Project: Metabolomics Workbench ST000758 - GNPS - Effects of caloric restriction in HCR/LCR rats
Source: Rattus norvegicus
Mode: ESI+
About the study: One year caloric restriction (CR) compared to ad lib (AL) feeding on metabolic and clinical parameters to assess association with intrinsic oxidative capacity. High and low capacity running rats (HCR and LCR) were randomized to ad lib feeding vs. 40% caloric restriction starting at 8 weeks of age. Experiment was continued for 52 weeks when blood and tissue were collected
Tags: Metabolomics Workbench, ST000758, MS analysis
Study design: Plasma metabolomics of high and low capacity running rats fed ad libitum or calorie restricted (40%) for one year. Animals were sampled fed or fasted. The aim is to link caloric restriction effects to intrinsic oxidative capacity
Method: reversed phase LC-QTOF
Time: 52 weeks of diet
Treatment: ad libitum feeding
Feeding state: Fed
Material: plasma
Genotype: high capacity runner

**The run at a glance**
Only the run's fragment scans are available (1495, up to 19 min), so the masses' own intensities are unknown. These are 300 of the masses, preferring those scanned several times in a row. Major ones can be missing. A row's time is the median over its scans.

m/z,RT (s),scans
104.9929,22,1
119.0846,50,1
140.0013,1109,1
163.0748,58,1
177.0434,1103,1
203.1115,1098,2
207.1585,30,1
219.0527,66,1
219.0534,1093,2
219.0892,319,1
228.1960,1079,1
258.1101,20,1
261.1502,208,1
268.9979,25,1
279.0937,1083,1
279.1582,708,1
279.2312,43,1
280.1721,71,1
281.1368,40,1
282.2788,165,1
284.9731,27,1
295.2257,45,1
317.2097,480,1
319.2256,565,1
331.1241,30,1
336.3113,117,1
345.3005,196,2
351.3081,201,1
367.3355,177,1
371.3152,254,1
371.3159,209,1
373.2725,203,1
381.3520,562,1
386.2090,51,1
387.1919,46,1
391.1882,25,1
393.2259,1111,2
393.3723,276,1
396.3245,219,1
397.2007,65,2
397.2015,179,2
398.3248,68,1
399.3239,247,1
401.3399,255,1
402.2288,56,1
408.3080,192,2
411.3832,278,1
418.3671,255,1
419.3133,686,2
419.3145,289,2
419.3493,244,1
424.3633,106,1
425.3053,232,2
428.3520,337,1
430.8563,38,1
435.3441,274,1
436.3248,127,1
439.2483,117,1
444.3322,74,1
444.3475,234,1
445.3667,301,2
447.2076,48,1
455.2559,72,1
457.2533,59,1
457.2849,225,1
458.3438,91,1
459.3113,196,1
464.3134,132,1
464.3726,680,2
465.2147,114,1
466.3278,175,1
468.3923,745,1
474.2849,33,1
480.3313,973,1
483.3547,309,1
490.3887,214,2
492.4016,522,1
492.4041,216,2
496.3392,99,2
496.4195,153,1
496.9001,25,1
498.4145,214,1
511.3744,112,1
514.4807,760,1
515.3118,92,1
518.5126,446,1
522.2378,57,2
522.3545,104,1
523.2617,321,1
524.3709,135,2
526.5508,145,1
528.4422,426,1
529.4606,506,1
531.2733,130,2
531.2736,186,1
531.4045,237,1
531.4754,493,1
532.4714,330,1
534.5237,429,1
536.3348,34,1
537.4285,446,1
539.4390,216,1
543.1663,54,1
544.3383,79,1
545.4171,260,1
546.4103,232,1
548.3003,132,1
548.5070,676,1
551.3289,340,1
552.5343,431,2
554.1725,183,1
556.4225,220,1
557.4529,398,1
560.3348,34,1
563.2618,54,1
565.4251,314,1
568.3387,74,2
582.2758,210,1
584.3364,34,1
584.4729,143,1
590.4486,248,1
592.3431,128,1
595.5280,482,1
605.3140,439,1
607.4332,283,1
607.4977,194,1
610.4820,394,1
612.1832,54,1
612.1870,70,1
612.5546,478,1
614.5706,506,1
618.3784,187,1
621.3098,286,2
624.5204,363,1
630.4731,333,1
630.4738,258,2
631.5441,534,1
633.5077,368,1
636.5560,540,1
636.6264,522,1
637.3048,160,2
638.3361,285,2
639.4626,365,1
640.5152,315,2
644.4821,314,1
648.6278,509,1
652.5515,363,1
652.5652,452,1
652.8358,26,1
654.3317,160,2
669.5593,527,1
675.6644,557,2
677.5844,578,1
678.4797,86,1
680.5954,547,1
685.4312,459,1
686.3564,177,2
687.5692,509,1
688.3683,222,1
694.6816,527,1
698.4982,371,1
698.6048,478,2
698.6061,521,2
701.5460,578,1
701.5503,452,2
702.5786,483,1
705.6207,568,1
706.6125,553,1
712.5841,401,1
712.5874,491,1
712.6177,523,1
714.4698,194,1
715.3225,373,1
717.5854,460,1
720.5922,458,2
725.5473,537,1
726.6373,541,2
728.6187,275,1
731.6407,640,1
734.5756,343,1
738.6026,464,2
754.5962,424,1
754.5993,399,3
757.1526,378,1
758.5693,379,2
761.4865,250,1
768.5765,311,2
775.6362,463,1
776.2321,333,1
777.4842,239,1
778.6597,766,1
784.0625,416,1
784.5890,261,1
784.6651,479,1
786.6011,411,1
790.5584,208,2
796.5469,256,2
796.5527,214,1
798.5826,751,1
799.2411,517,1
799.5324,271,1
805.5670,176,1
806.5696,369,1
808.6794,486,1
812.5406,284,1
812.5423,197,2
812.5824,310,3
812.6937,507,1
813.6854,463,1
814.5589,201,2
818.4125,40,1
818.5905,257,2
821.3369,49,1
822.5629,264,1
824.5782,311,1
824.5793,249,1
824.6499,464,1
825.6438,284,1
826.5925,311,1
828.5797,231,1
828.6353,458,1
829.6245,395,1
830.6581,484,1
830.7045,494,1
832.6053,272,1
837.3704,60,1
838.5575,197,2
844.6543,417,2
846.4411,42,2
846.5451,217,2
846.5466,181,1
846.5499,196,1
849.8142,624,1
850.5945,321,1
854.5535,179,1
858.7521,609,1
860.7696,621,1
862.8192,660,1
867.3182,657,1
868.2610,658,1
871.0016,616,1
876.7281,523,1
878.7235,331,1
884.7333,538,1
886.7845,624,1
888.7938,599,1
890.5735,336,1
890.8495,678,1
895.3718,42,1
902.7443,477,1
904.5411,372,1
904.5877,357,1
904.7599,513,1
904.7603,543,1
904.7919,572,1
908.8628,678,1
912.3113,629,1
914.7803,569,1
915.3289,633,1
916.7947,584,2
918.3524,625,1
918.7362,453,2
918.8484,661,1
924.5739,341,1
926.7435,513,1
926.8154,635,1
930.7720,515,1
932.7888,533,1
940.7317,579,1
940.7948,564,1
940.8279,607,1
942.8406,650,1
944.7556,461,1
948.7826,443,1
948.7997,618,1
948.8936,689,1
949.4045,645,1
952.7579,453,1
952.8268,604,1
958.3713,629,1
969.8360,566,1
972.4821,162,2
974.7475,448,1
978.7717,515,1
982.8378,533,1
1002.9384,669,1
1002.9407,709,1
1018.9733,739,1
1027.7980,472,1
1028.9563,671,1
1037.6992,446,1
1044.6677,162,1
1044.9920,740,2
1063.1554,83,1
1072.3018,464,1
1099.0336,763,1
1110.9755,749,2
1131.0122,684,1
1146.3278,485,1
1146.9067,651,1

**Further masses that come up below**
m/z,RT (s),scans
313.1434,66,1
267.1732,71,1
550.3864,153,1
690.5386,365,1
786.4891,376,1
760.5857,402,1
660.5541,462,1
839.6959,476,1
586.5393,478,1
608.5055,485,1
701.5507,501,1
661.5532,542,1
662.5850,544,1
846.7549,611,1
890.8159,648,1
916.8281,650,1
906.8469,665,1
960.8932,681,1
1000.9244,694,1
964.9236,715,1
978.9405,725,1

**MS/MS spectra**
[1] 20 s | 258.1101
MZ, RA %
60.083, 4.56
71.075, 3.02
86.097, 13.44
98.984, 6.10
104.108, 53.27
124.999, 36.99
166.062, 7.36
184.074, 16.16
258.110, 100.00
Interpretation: Level 2: Glycero-3-phosphocholine | C8H20NO6P | [M+H]+ | C[N+](C)(C)CCOP(=O)([O-])OCC(O)CO. Compound class: Lipids and lipid-like molecules / Glycerophospholipids.
Peak formulas, by exact mass:
- 86.097 C5H12N+ (C3H9O6P lost)
- 98.984 H4O4P+ (C8H17NO2 lost)
- 104.108 C5H14NO+ choline
- 124.999 C2H6O4P+ (C6H15NO2 lost)
- 166.062 C5H13NO3P+ (C3H8O3 lost)
- 184.074 C5H15NO4P+ phosphocholine head group
- 258.110 C8H21NO6P+ precursor

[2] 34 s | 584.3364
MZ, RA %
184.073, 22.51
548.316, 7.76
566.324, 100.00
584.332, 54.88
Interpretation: A weak lead: LPC 22:6;O, C30H50NO8P, [M+H]+.
Peak formulas, by exact mass:
- 184.073 C5H15NO4P+
- 548.316 C30H47NO6P+ (2 H2O lost)
- 566.324 C30H49NO7P+ (H2O lost)
- 584.332 C30H51NO8P+ precursor

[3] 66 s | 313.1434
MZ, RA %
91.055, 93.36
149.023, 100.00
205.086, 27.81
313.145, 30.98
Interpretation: Likely Benzyl butyl phthalate, CCCCOC(=O)c1ccccc1C(=O)OCc1ccccc1 or a close isomer (C19H20O4, [M+H]+). Class: Benzene and substituted derivatives.
Peak formulas, by exact mass:
- 91.055 C7H7+
- 149.023 C8H5O3+ (C11H16O lost)
- 205.086 C12H13O3+ (C7H8O lost)
- 313.145 C19H21O4+ precursor
Structure candidates for C19H20O4 [M+H]+, most likely first:
- Benzyl butyl phthalate, CCCCOC(=O)c1ccccc1C(=O)OCc1ccccc1 (45%)
- not listed (55%)

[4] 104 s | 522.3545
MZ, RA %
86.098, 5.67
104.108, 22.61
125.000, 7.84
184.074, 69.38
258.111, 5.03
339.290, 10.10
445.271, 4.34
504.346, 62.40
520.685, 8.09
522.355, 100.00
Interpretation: Level 3: LPC 18:1 | C26H52NO7P | [M+H]+.
Peak formulas, by exact mass:
- 104.108 C5H14NO+
- 125.000 C2H6O4P+
- 184.074 C5H15NO4P+
- 258.111 C8H21NO6P+
- 339.290 C21H39O3+ (C5H14NO4P lost)
- 445.271 C23H42O6P+
- 504.346 C26H51NO6P+ (H2O lost)
- 522.355 C26H53NO7P+ precursor

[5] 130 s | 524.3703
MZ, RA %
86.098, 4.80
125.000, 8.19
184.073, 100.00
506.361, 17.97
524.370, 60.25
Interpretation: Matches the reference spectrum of LPC 18:0: C26H54NO7P, ion [M+H]+. The spectrum gives chain length, not branching or attachment site. (lysophosphatidylcholine).
Peak formulas, by exact mass:
- 125.000 C2H6O4P+
- 184.073 C5H15NO4P+
- 506.361 C26H53NO6P+ (H2O lost)
- 524.370 C26H55NO7P+ precursor

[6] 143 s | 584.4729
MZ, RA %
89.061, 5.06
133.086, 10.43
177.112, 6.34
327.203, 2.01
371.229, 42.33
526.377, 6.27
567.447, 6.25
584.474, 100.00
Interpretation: [M+NH4]+ of C30H62O9; a weak lead is CCCCCCCCCCCCCCOCCOCCOCCOCCOCCOCCOCCOCCO or something close to it. Class: Organooxygen compounds.
Peak formulas, by exact mass:
- 89.061 C4H9O2+
- 133.086 C6H13O3+
- 177.112 C8H17O4+
- 327.203 C14H31O8+
- 371.229 C16H35O9+
- 567.447 C30H63O9+ (NH3 lost)
- 584.474 C30H66NO9+ precursor
Structure candidates for C30H62O9 [M+NH4]+, most likely first:
- CCCCCCCCCCCCCCOCCOCCOCCOCCOCCOCCOCCOCCO (39%)
- CCCCCCCCCCCCC(C)OCCOCCOCCOCCOCCOCCOCCOCCO (in silico) (5%)
- not listed (56%)

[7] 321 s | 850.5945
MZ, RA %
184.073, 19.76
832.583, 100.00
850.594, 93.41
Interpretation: Probably PC 40:6;O, C48H84NO9P, as [M+H]+.
Peak formulas, by exact mass:
- 184.073 C5H15NO4P+
- 832.583 C48H83NO8P+ (H2O lost)
- 850.594 C48H85NO9P+ precursor

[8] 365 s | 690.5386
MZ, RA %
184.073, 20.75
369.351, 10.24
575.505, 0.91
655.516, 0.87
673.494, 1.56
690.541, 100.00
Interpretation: ether phosphatidylcholine; PC O-30:1; C38H76NO7P; [M+H]+. Only the total of carbons and double bonds is known.
Peak formulas, by exact mass:
- 184.073 C5H15NO4P+
- 369.351 C27H45+
- 575.505 C37H67O4+
- 690.541 C38H77NO7P+ precursor

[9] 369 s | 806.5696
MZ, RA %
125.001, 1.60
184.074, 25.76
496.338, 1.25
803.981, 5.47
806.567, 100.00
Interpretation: Fragments are those of a phosphatidylcholine. Mass fits PC 38:6, C46H80NO8P, as [M+H]+.
Peak formulas, by exact mass:
- 125.001 C2H6O4P+
- 184.074 C5H15NO4P+
- 496.338 C24H51NO7P+
- 806.567 C46H81NO8P+ precursor

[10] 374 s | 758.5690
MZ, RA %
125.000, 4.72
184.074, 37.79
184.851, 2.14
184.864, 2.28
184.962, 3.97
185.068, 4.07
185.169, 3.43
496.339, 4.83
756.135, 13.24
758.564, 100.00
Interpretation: Fragments are those of a phosphatidylcholine. Mass fits PC 34:2, C42H80NO8P, as [M+H]+.
Peak formulas, by exact mass:
- 125.000 C2H6O4P+
- 184.074 C5H15NO4P+
- 185.068 C8H11NO4+•
- 496.339 C24H51NO7P+
- 758.564 C42H81NO8P+ precursor

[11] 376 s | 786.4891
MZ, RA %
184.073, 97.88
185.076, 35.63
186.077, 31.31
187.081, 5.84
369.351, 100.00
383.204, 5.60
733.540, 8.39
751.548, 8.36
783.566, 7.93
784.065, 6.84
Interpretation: A weak lead: PS 35:4;O, C41H72NO11P, [M+H]+.
Peak formulas, by exact mass:
- 184.073 C5H15NO4P+
- 369.351 C27H45+

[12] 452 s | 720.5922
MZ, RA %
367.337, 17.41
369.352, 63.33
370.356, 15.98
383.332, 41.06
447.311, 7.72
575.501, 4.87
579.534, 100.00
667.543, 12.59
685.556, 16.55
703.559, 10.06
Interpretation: Tentatively CCCCCC(O)C=CC1C(=O)C=CC1CC=CCCCC(=O)OC1CCC2(C)C(=CCC3C2CCC2(C)C(C(C)CCCC(C)C)CCC32)C1 (C47H74O4, [M+NH4]+).
Peak formulas, by exact mass:
- 367.337 C27H43+
- 369.352 C27H45+
- 383.332 C27H43O+
- 579.534 C37H71O4+ (C10H7N lost)
- 667.543 C47H71O2+ (2 H2O + NH3 lost)
- 685.556 C47H73O3+ (H2O + NH3 lost)
Structure candidates for C47H74O4 [M+NH4]+, most likely first:
- CCCCCC(O)C=CC1C(=O)C=CC1CC=CCCCC(=O)OC1CCC2(C)C(=CCC3C2CCC2(C)C(C(C)CCCC(C)C)CCC32)C1 (52%)
- not listed (48%)

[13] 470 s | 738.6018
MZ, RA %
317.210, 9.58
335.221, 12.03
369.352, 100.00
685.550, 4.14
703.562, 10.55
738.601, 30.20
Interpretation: [M+NH4]+ of C47H76O5; a weak lead is CCCCCC(O)C=CC1C(O)CC(=O)C1CC=CCCCC(=O)OC1CCC2(C)C(=CCC3C2CCC2(C)C(C(C)CCCC(C)C)CCC32)C1 or something close to it. Class: Steroids and steroid derivatives.
Peak formulas, by exact mass:
- 317.210 C20H29O3+
- 335.221 C20H31O4+
- 369.352 C27H45+
- 738.601 C47H80NO5+ precursor
Structure candidates for C47H76O5 [M+NH4]+, most likely first:
- CCCCCC(O)C=CC1C(O)CC(=O)C1CC=CCCCC(=O)OC1CCC2(C)C(=CCC3C2CCC2(C)C(C(C)CCCC(C)C)CCC32)C1 (30%)
- not listed (70%)

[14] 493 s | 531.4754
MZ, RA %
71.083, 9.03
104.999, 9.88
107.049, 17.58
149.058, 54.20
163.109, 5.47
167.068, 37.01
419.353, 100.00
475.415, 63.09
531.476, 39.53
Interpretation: Likely Irganox 1076, CCCCCCCCCCCCCCCCCCOC(=O)CCc1cc(C(C)(C)C)c(O)c(C(C)(C)C)c1 or a close isomer (C35H62O3, [M+H]+). This scan alone may not settle the call.
Peak formulas, by exact mass:
- 107.049 C7H7O+
- 419.353 C27H47O3+ (C8H16 lost)
- 475.415 C31H55O3+ (C4H8 lost)
- 531.476 C35H63O3+ precursor
Structure candidates for C35H62O3 [M+H]+, most likely first:
- Irganox 1076, CCCCCCCCCCCCCCCCCCOC(=O)CCc1cc(C(C)(C)C)c(O)c(C(C)(C)C)c1 (39%)
- octadecyl 3-(2,6-ditert-butyl-4-hydroxyphenyl)propanoate, CCCCCCCCCCCCCCCCCCOC(=O)CCc1c(C(C)(C)C)cc(O)cc1C(C)(C)C (6%)
- not listed (55%)

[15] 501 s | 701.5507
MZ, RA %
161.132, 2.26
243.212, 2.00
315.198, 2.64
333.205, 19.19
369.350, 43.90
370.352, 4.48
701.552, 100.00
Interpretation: Probably CE 18:3;O2, C45H74O4, as [M+Na]+. Another ion of the same compound would help confirm this.
Peak formulas, by exact mass:
- 161.132 C12H17+
- 243.212 C18H27+
- 701.552 C45H74NaO4+ precursor

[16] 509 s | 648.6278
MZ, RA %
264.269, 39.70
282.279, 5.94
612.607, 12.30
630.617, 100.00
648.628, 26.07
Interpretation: ceramide; Cer 18:1;O2/24:1; C42H81NO3; [M+H]+. Double-bond positions are not determined.
Peak formulas, by exact mass:
- 264.269 C18H34N+
- 282.279 C18H36NO+
- 612.607 C42H78NO+ (2 H2O lost)
- 630.617 C42H80NO2+ (H2O lost)
- 648.628 C42H82NO3+ precursor

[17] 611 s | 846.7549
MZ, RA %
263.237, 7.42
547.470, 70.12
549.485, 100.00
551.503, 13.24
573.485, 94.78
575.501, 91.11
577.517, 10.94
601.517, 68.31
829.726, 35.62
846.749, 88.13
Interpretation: [M+NH4]+ of TG 50:3, C53H96O6 (rule-based lipid annotation).
Peak formulas, by exact mass:
- 263.237 C18H31O+
- 547.470 C35H63O4+
- 551.503 C35H67O4+
- 577.517 C37H69O4+
- 601.517 C39H69O4+
- 829.726 C53H97O6+ (NH3 lost)
- 846.749 C53H100NO6+ precursor

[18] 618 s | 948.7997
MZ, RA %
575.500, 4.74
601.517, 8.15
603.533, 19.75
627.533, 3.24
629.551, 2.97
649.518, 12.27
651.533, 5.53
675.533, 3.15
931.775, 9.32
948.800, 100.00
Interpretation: triacylglycerol; TG 58:8; C61H102O6; [M+NH4]+.
Peak formulas, by exact mass:
- 601.517 C39H69O4+
- 603.533 C39H71O4+
- 627.533 C41H71O4+
- 629.551 C41H73O4+
- 649.518 C43H69O4+
- 651.533 C43H71O4+
- 675.533 C45H71O4+
- 931.775 C61H103O6+ (NH3 lost)
- 948.800 C61H106NO6+ precursor

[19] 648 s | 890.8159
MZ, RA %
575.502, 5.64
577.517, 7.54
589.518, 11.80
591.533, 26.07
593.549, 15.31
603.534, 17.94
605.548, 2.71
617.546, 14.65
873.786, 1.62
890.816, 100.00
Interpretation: Lipid: TG 53:2 (C56H104O6, [M+NH4]+).
Peak formulas, by exact mass:
- 575.502 C37H67O4+
- 589.518 C38H69O4+
- 591.533 C38H71O4+
- 593.549 C38H73O4+
- 603.534 C39H71O4+
- 890.816 C56H108NO6+ precursor

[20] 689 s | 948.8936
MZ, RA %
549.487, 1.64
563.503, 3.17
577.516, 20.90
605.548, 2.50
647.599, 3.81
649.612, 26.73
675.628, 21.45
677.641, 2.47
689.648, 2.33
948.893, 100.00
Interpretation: triacylglycerol; TG 57:1; C60H114O6; [M+NH4]+. Sum composition; the individual chains are not resolved.
Peak formulas, by exact mass:
- 549.487 C35H65O4+
- 563.503 C36H67O4+
- 605.548 C39H73O4+
- 647.599 C42H79O4+
- 649.612 C42H81O4+
- 675.628 C44H83O4+
- 689.648 C45H85O4+
- 948.893 C60H118NO6+ precursor

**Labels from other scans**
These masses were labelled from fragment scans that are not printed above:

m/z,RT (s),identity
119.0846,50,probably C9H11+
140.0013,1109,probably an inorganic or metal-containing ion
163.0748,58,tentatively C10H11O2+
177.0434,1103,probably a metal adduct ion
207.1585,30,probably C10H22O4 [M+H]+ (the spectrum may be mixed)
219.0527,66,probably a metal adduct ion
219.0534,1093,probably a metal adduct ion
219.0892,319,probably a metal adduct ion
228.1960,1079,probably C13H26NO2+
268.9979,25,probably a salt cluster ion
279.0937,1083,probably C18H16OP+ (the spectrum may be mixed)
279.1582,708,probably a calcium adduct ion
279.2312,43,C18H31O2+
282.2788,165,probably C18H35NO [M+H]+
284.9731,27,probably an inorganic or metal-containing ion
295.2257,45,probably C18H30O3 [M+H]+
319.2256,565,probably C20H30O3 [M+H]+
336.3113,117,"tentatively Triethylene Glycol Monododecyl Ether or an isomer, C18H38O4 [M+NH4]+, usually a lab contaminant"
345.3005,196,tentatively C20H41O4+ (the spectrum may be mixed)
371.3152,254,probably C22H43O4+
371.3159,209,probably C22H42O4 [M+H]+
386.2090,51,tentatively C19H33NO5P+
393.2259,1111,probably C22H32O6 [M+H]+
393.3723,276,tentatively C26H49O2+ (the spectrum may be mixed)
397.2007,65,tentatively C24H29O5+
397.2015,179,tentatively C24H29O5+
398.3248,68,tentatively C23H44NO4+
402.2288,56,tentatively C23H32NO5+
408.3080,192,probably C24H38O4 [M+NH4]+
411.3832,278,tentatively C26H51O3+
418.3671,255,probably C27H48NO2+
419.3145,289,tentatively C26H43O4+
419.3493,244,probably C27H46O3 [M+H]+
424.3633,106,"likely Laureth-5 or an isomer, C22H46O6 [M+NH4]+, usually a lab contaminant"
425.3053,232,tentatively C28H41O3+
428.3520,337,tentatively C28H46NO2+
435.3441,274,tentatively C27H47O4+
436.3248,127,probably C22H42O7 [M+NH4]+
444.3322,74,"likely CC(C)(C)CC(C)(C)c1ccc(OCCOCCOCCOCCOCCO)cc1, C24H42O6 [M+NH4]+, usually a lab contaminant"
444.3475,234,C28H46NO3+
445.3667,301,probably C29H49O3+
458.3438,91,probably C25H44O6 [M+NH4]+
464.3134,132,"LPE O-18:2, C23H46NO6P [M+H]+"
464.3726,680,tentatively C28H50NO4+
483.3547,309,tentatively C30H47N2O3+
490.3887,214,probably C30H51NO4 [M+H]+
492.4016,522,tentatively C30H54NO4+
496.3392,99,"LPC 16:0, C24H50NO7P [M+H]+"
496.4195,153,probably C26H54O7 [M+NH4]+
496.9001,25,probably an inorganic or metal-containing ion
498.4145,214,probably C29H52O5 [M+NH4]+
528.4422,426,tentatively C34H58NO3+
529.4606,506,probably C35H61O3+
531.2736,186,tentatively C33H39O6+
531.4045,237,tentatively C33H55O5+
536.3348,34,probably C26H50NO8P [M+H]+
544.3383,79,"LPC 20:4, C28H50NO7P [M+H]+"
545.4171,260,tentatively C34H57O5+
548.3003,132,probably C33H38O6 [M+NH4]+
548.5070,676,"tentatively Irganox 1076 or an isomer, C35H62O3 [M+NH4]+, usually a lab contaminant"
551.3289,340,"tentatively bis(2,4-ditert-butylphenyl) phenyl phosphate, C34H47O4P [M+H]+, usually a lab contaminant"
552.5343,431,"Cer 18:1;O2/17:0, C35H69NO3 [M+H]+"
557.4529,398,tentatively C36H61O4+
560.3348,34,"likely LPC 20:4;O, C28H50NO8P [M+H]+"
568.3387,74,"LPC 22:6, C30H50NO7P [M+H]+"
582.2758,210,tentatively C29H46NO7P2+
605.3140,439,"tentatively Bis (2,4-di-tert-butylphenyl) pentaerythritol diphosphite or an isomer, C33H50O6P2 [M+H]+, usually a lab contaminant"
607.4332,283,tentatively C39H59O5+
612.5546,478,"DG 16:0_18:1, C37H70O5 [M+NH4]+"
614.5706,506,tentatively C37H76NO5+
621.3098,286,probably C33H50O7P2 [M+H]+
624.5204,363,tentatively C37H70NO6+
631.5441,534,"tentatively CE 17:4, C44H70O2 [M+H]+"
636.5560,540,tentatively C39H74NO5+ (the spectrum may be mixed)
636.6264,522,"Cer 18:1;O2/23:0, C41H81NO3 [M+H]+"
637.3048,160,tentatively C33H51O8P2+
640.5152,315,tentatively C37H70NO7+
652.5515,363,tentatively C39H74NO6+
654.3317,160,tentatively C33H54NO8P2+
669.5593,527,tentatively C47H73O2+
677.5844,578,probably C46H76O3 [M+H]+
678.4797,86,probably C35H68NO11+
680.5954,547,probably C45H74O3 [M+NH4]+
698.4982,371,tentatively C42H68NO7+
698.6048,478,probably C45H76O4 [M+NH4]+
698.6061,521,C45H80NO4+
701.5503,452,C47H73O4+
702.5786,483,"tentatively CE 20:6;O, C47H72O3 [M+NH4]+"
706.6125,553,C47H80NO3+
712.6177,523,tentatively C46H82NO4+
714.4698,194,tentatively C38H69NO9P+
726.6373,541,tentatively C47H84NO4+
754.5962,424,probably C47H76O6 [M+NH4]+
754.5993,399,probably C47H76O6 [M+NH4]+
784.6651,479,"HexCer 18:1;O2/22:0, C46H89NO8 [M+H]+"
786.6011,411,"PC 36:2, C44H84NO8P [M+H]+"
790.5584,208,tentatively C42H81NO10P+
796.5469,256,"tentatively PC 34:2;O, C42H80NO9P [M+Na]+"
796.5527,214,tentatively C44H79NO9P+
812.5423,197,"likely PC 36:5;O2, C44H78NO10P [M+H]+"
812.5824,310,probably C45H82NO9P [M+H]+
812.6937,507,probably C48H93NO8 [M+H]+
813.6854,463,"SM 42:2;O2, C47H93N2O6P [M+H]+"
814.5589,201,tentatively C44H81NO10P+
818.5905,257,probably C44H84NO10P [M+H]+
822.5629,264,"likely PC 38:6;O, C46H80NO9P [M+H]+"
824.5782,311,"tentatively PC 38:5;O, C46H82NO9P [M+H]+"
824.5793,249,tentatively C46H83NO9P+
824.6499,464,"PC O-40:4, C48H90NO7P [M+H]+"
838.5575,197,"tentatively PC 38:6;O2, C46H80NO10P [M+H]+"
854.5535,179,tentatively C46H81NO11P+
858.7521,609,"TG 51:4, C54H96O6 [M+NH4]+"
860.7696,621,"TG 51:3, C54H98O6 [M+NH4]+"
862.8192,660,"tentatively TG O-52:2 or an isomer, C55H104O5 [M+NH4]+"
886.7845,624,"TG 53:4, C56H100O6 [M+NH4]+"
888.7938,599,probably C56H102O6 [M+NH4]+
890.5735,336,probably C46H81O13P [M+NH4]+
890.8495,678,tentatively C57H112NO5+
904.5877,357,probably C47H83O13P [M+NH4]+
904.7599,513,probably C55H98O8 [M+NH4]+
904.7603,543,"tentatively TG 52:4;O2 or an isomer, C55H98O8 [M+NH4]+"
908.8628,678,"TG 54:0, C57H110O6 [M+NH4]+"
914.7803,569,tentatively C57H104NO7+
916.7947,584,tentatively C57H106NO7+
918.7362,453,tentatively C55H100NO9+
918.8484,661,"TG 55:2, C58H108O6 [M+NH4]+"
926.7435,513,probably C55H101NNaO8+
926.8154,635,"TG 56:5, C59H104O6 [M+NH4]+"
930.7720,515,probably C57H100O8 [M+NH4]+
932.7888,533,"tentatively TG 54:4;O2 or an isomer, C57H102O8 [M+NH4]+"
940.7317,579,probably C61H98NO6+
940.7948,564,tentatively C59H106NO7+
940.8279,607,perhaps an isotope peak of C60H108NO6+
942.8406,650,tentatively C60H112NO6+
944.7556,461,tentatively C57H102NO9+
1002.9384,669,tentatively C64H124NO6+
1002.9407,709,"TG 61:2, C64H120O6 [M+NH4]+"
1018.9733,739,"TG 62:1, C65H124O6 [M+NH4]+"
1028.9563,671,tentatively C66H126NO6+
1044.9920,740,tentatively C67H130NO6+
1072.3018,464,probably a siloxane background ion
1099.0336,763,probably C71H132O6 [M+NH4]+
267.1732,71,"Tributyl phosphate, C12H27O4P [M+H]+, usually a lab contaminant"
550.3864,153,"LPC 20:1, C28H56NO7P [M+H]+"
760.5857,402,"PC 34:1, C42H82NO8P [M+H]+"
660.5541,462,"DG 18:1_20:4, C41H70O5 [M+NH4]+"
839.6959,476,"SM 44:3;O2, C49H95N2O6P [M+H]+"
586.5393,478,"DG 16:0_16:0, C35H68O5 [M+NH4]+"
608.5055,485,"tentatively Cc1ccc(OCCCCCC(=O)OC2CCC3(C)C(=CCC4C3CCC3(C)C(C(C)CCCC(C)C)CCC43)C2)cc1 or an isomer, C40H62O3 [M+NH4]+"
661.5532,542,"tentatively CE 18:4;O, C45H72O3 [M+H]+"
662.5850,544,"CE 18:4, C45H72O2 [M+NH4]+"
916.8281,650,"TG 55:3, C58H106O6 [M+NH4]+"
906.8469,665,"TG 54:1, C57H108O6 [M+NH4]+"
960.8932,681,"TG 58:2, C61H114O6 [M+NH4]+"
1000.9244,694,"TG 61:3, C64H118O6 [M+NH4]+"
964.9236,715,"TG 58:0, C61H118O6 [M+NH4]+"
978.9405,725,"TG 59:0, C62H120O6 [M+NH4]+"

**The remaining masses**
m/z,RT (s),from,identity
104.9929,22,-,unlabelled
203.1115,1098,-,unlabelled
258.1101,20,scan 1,"putatively Glycero-3-phosphocholine, C8H20NO6P [M+H]+"
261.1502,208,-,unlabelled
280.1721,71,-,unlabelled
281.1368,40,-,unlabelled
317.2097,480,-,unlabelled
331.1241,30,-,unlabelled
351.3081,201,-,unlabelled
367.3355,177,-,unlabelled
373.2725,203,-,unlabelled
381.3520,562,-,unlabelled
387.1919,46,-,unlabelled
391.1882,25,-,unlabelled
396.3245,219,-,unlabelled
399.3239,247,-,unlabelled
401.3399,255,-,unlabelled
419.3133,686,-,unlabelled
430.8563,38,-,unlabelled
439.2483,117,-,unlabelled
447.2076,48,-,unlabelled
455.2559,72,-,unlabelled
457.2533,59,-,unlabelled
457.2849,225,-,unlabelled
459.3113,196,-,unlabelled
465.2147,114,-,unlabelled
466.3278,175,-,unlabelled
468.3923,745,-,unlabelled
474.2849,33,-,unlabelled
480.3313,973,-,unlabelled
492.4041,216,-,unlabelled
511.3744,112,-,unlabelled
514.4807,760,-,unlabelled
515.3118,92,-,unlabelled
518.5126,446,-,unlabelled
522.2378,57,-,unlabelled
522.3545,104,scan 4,"LPC 18:1, C26H52NO7P [M+H]+"
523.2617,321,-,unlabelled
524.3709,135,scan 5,"putatively LPC 18:0, C26H54NO7P [M+H]+"
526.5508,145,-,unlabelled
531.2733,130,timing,probably [M+H]+ of the molecule that gives 548.3003 (C33H38O6)
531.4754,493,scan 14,"likely Irganox 1076 or an isomer, C35H62O3 [M+H]+, usually a lab contaminant"
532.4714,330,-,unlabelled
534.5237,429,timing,probably [M+H-H2O]+ of the molecule that gives 552.5343 (Cer 18:1;O2/17:0)
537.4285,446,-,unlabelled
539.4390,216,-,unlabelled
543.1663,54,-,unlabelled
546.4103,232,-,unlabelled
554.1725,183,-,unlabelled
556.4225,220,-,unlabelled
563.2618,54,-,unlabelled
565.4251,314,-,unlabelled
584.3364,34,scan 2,"tentatively LPC 22:6;O, C30H50NO8P [M+H]+"
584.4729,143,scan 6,"tentatively CCCCCCCCCCCCCCOCCOCCOCCOCCOCCOCCOCCOCCO or an isomer, C30H62O9 [M+NH4]+, usually a lab contaminant"
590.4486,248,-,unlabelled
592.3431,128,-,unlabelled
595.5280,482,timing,probably [M+H]+ of the molecule that gives 612.5546 (DG 16:0_18:1)
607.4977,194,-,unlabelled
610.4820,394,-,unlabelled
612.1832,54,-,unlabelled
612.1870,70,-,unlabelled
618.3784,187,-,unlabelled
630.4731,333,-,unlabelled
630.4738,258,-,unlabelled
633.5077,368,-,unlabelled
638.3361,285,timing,probably [M+NH4]+ of the molecule that gives 621.3098 (C33H50O7P2)
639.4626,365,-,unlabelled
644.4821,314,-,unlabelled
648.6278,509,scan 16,"Cer 18:1;O2/24:1, C42H81NO3 [M+H]+"
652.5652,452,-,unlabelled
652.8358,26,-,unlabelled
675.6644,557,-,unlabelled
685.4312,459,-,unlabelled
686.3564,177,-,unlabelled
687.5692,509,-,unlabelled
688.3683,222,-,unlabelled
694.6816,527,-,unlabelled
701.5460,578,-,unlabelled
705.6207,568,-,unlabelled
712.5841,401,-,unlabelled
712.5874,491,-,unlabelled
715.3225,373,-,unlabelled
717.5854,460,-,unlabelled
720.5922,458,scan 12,"tentatively CCCCCC(O)C=CC1C(=O)C=CC1CC=CCCCC(=O)OC1CCC2(C)C(=CCC3C2CCC2(C)C(C(C)CCCC(C)C)CCC32)C1, C47H74O4 [M+NH4]+"
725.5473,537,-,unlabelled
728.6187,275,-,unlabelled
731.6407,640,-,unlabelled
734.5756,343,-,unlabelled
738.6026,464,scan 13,"tentatively CCCCCC(O)C=CC1C(O)CC(=O)C1CC=CCCCC(=O)OC1CCC2(C)C(=CCC3C2CCC2(C)C(C(C)CCCC(C)C)CCC32)C1 or an isomer, C47H76O5 [M+NH4]+"
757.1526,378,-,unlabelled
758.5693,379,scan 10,"PC 34:2, C42H80NO8P [M+H]+"
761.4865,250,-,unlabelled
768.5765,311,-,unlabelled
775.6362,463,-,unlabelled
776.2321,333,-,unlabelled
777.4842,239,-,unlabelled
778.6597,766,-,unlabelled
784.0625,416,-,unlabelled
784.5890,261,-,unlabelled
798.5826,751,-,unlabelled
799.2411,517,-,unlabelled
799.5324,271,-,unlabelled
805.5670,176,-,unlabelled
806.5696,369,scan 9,"PC 38:6, C46H80NO8P [M+H]+"
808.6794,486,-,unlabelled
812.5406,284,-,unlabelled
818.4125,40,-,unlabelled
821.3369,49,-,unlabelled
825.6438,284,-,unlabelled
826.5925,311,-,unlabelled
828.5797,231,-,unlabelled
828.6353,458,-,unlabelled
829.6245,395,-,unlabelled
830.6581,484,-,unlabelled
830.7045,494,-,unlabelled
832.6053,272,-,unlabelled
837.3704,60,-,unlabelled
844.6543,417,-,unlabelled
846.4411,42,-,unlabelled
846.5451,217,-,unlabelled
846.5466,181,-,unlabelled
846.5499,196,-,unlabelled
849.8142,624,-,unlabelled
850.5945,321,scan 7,"likely PC 40:6;O, C48H84NO9P [M+H]+"
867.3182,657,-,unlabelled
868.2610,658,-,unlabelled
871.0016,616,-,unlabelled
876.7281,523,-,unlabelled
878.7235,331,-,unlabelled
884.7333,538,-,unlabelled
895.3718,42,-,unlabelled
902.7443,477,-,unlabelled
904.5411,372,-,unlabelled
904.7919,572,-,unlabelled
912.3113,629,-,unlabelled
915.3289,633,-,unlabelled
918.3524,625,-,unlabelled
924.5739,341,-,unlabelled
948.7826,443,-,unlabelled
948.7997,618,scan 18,"TG 58:8, C61H102O6 [M+NH4]+"
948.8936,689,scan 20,"TG 57:1, C60H114O6 [M+NH4]+"
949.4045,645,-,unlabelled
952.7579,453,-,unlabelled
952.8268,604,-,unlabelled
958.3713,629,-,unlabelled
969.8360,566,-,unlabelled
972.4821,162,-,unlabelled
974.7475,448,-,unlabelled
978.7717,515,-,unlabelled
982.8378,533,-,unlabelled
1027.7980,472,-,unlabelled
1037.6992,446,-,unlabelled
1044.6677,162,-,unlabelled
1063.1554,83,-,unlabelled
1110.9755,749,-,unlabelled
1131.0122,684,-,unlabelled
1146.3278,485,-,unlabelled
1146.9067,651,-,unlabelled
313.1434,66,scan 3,"likely Benzyl butyl phthalate or an isomer, C19H20O4 [M+H]+, usually a lab contaminant"
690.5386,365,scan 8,"PC O-30:1, C38H76NO7P [M+H]+"
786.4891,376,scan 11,"tentatively PS 35:4;O, C41H72NO11P [M+H]+"
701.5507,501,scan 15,"likely CE 18:3;O2, C45H74O4 [M+Na]+"
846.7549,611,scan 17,"TG 50:3, C53H96O6 [M+NH4]+"
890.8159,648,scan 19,"TG 53:2, C56H104O6 [M+NH4]+"

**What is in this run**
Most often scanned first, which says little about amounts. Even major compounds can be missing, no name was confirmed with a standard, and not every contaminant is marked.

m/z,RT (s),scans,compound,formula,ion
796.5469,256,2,tentatively PC 34:2;O,C42H80NO9P,[M+Na]+
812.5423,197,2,likely PC 36:5;O2,C44H78NO10P,[M+H]+
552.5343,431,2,Cer 18:1;O2/17:0,C35H69NO3,[M+H]+
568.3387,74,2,LPC 22:6,C30H50NO7P,[M+H]+
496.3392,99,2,LPC 16:0,C24H50NO7P,[M+H]+
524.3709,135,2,putatively LPC 18:0,C26H54NO7P,[M+H]+
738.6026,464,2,tentatively CCCCCC(O)C=CC1C(O)CC(=O)C1CC=CCCCC(=O)OC1CCC2(C)C(=CCC3C2CCC2(C)C(C(C)CCCC(C)C)CCC32)C1 or an isomer,C47H76O5,[M+NH4]+
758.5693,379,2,PC 34:2,C42H80NO8P,[M+H]+
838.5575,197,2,tentatively PC 38:6;O2,C46H80NO10P,[M+H]+
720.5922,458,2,tentatively CCCCCC(O)C=CC1C(=O)C=CC1CC=CCCCC(=O)OC1CCC2(C)C(=CCC3C2CCC2(C)C(C(C)CCCC(C)C)CCC32)C1,C47H74O4,[M+NH4]+
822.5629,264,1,likely PC 38:6;O,C46H80NO9P,[M+H]+
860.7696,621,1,TG 51:3,C54H98O6,[M+NH4]+
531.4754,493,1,"likely Irganox 1076 or an isomer, usually a lab contaminant",C35H62O3,[M+H]+
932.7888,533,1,tentatively TG 54:4;O2 or an isomer,C57H102O8,[M+NH4]+
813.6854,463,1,SM 42:2;O2,C47H93N2O6P,[M+H]+
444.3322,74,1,"likely CC(C)(C)CC(C)(C)c1ccc(OCCOCCOCCOCCOCCO)cc1, usually a lab contaminant",C24H42O6,[M+NH4]+
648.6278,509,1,Cer 18:1;O2/24:1,C42H81NO3,[M+H]+
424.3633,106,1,"likely Laureth-5 or an isomer, usually a lab contaminant",C22H46O6,[M+NH4]+
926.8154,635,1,TG 56:5,C59H104O6,[M+NH4]+
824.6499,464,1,PC O-40:4,C48H90NO7P,[M+H]+
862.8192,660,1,tentatively TG O-52:2 or an isomer,C55H104O5,[M+NH4]+
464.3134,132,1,LPE O-18:2,C23H46NO6P,[M+H]+
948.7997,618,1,TG 58:8,C61H102O6,[M+NH4]+
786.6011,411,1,PC 36:2,C44H84NO8P,[M+H]+
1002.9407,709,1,TG 61:2,C64H120O6,[M+NH4]+
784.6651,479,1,HexCer 18:1;O2/22:0,C46H89NO8,[M+H]+
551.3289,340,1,"tentatively bis(2,4-ditert-butylphenyl) phenyl phosphate, usually a lab contaminant",C34H47O4P,[M+H]+
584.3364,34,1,tentatively LPC 22:6;O,C30H50NO8P,[M+H]+
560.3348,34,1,likely LPC 20:4;O,C28H50NO8P,[M+H]+
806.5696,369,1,PC 38:6,C46H80NO8P,[M+H]+
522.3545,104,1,LPC 18:1,C26H52NO7P,[M+H]+
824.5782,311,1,tentatively PC 38:5;O,C46H82NO9P,[M+H]+
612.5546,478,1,DG 16:0_18:1,C37H70O5,[M+NH4]+
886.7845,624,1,TG 53:4,C56H100O6,[M+NH4]+
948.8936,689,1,TG 57:1,C60H114O6,[M+NH4]+
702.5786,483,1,tentatively CE 20:6;O,C47H72O3,[M+NH4]+
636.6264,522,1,Cer 18:1;O2/23:0,C41H81NO3,[M+H]+
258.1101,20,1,putatively Glycero-3-phosphocholine,C8H20NO6P,[M+H]+
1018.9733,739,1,TG 62:1,C65H124O6,[M+NH4]+
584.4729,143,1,"tentatively CCCCCCCCCCCCCCOCCOCCOCCOCCOCCOCCOCCOCCO or an isomer, usually a lab contaminant",C30H62O9,[M+NH4]+
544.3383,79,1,LPC 20:4,C28H50NO7P,[M+H]+
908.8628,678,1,TG 54:0,C57H110O6,[M+NH4]+
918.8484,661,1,TG 55:2,C58H108O6,[M+NH4]+
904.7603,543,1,tentatively TG 52:4;O2 or an isomer,C55H98O8,[M+NH4]+
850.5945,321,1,likely PC 40:6;O,C48H84NO9P,[M+H]+
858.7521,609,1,TG 51:4,C54H96O6,[M+NH4]+
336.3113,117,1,"tentatively Triethylene Glycol Monododecyl Ether or an isomer, usually a lab contaminant",C18H38O4,[M+NH4]+
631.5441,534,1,tentatively CE 17:4,C44H70O2,[M+H]+
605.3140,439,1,"tentatively Bis (2,4-di-tert-butylphenyl) pentaerythritol diphosphite or an isomer, usually a lab contaminant",C33H50O6P2,[M+H]+
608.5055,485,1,tentatively Cc1ccc(OCCCCCC(=O)OC2CCC3(C)C(=CCC4C3CCC3(C)C(C(C)CCCC(C)C)CCC43)C2)cc1 or an isomer,C40H62O3,[M+NH4]+
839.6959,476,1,SM 44:3;O2,C49H95N2O6P,[M+H]+
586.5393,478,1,DG 16:0_16:0,C35H68O5,[M+NH4]+
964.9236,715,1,TG 58:0,C61H118O6,[M+NH4]+
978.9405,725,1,TG 59:0,C62H120O6,[M+NH4]+
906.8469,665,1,TG 54:1,C57H108O6,[M+NH4]+
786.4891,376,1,tentatively PS 35:4;O,C41H72NO11P,[M+H]+
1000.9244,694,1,TG 61:3,C64H118O6,[M+NH4]+
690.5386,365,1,PC O-30:1,C38H76NO7P,[M+H]+
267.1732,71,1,"Tributyl phosphate, usually a lab contaminant",C12H27O4P,[M+H]+
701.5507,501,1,likely CE 18:3;O2,C45H74O4,[M+Na]+
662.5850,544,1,CE 18:4,C45H72O2,[M+NH4]+
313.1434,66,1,"likely Benzyl butyl phthalate or an isomer, usually a lab contaminant",C19H20O4,[M+H]+
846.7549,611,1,TG 50:3,C53H96O6,[M+NH4]+
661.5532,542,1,tentatively CE 18:4;O,C45H72O3,[M+H]+
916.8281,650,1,TG 55:3,C58H106O6,[M+NH4]+
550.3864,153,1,LPC 20:1,C28H56NO7P,[M+H]+
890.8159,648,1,TG 53:2,C56H104O6,[M+NH4]+
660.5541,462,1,DG 18:1_20:4,C41H70O5,[M+NH4]+
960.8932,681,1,TG 58:2,C61H114O6,[M+NH4]+
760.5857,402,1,PC 34:1,C42H82NO8P,[M+H]+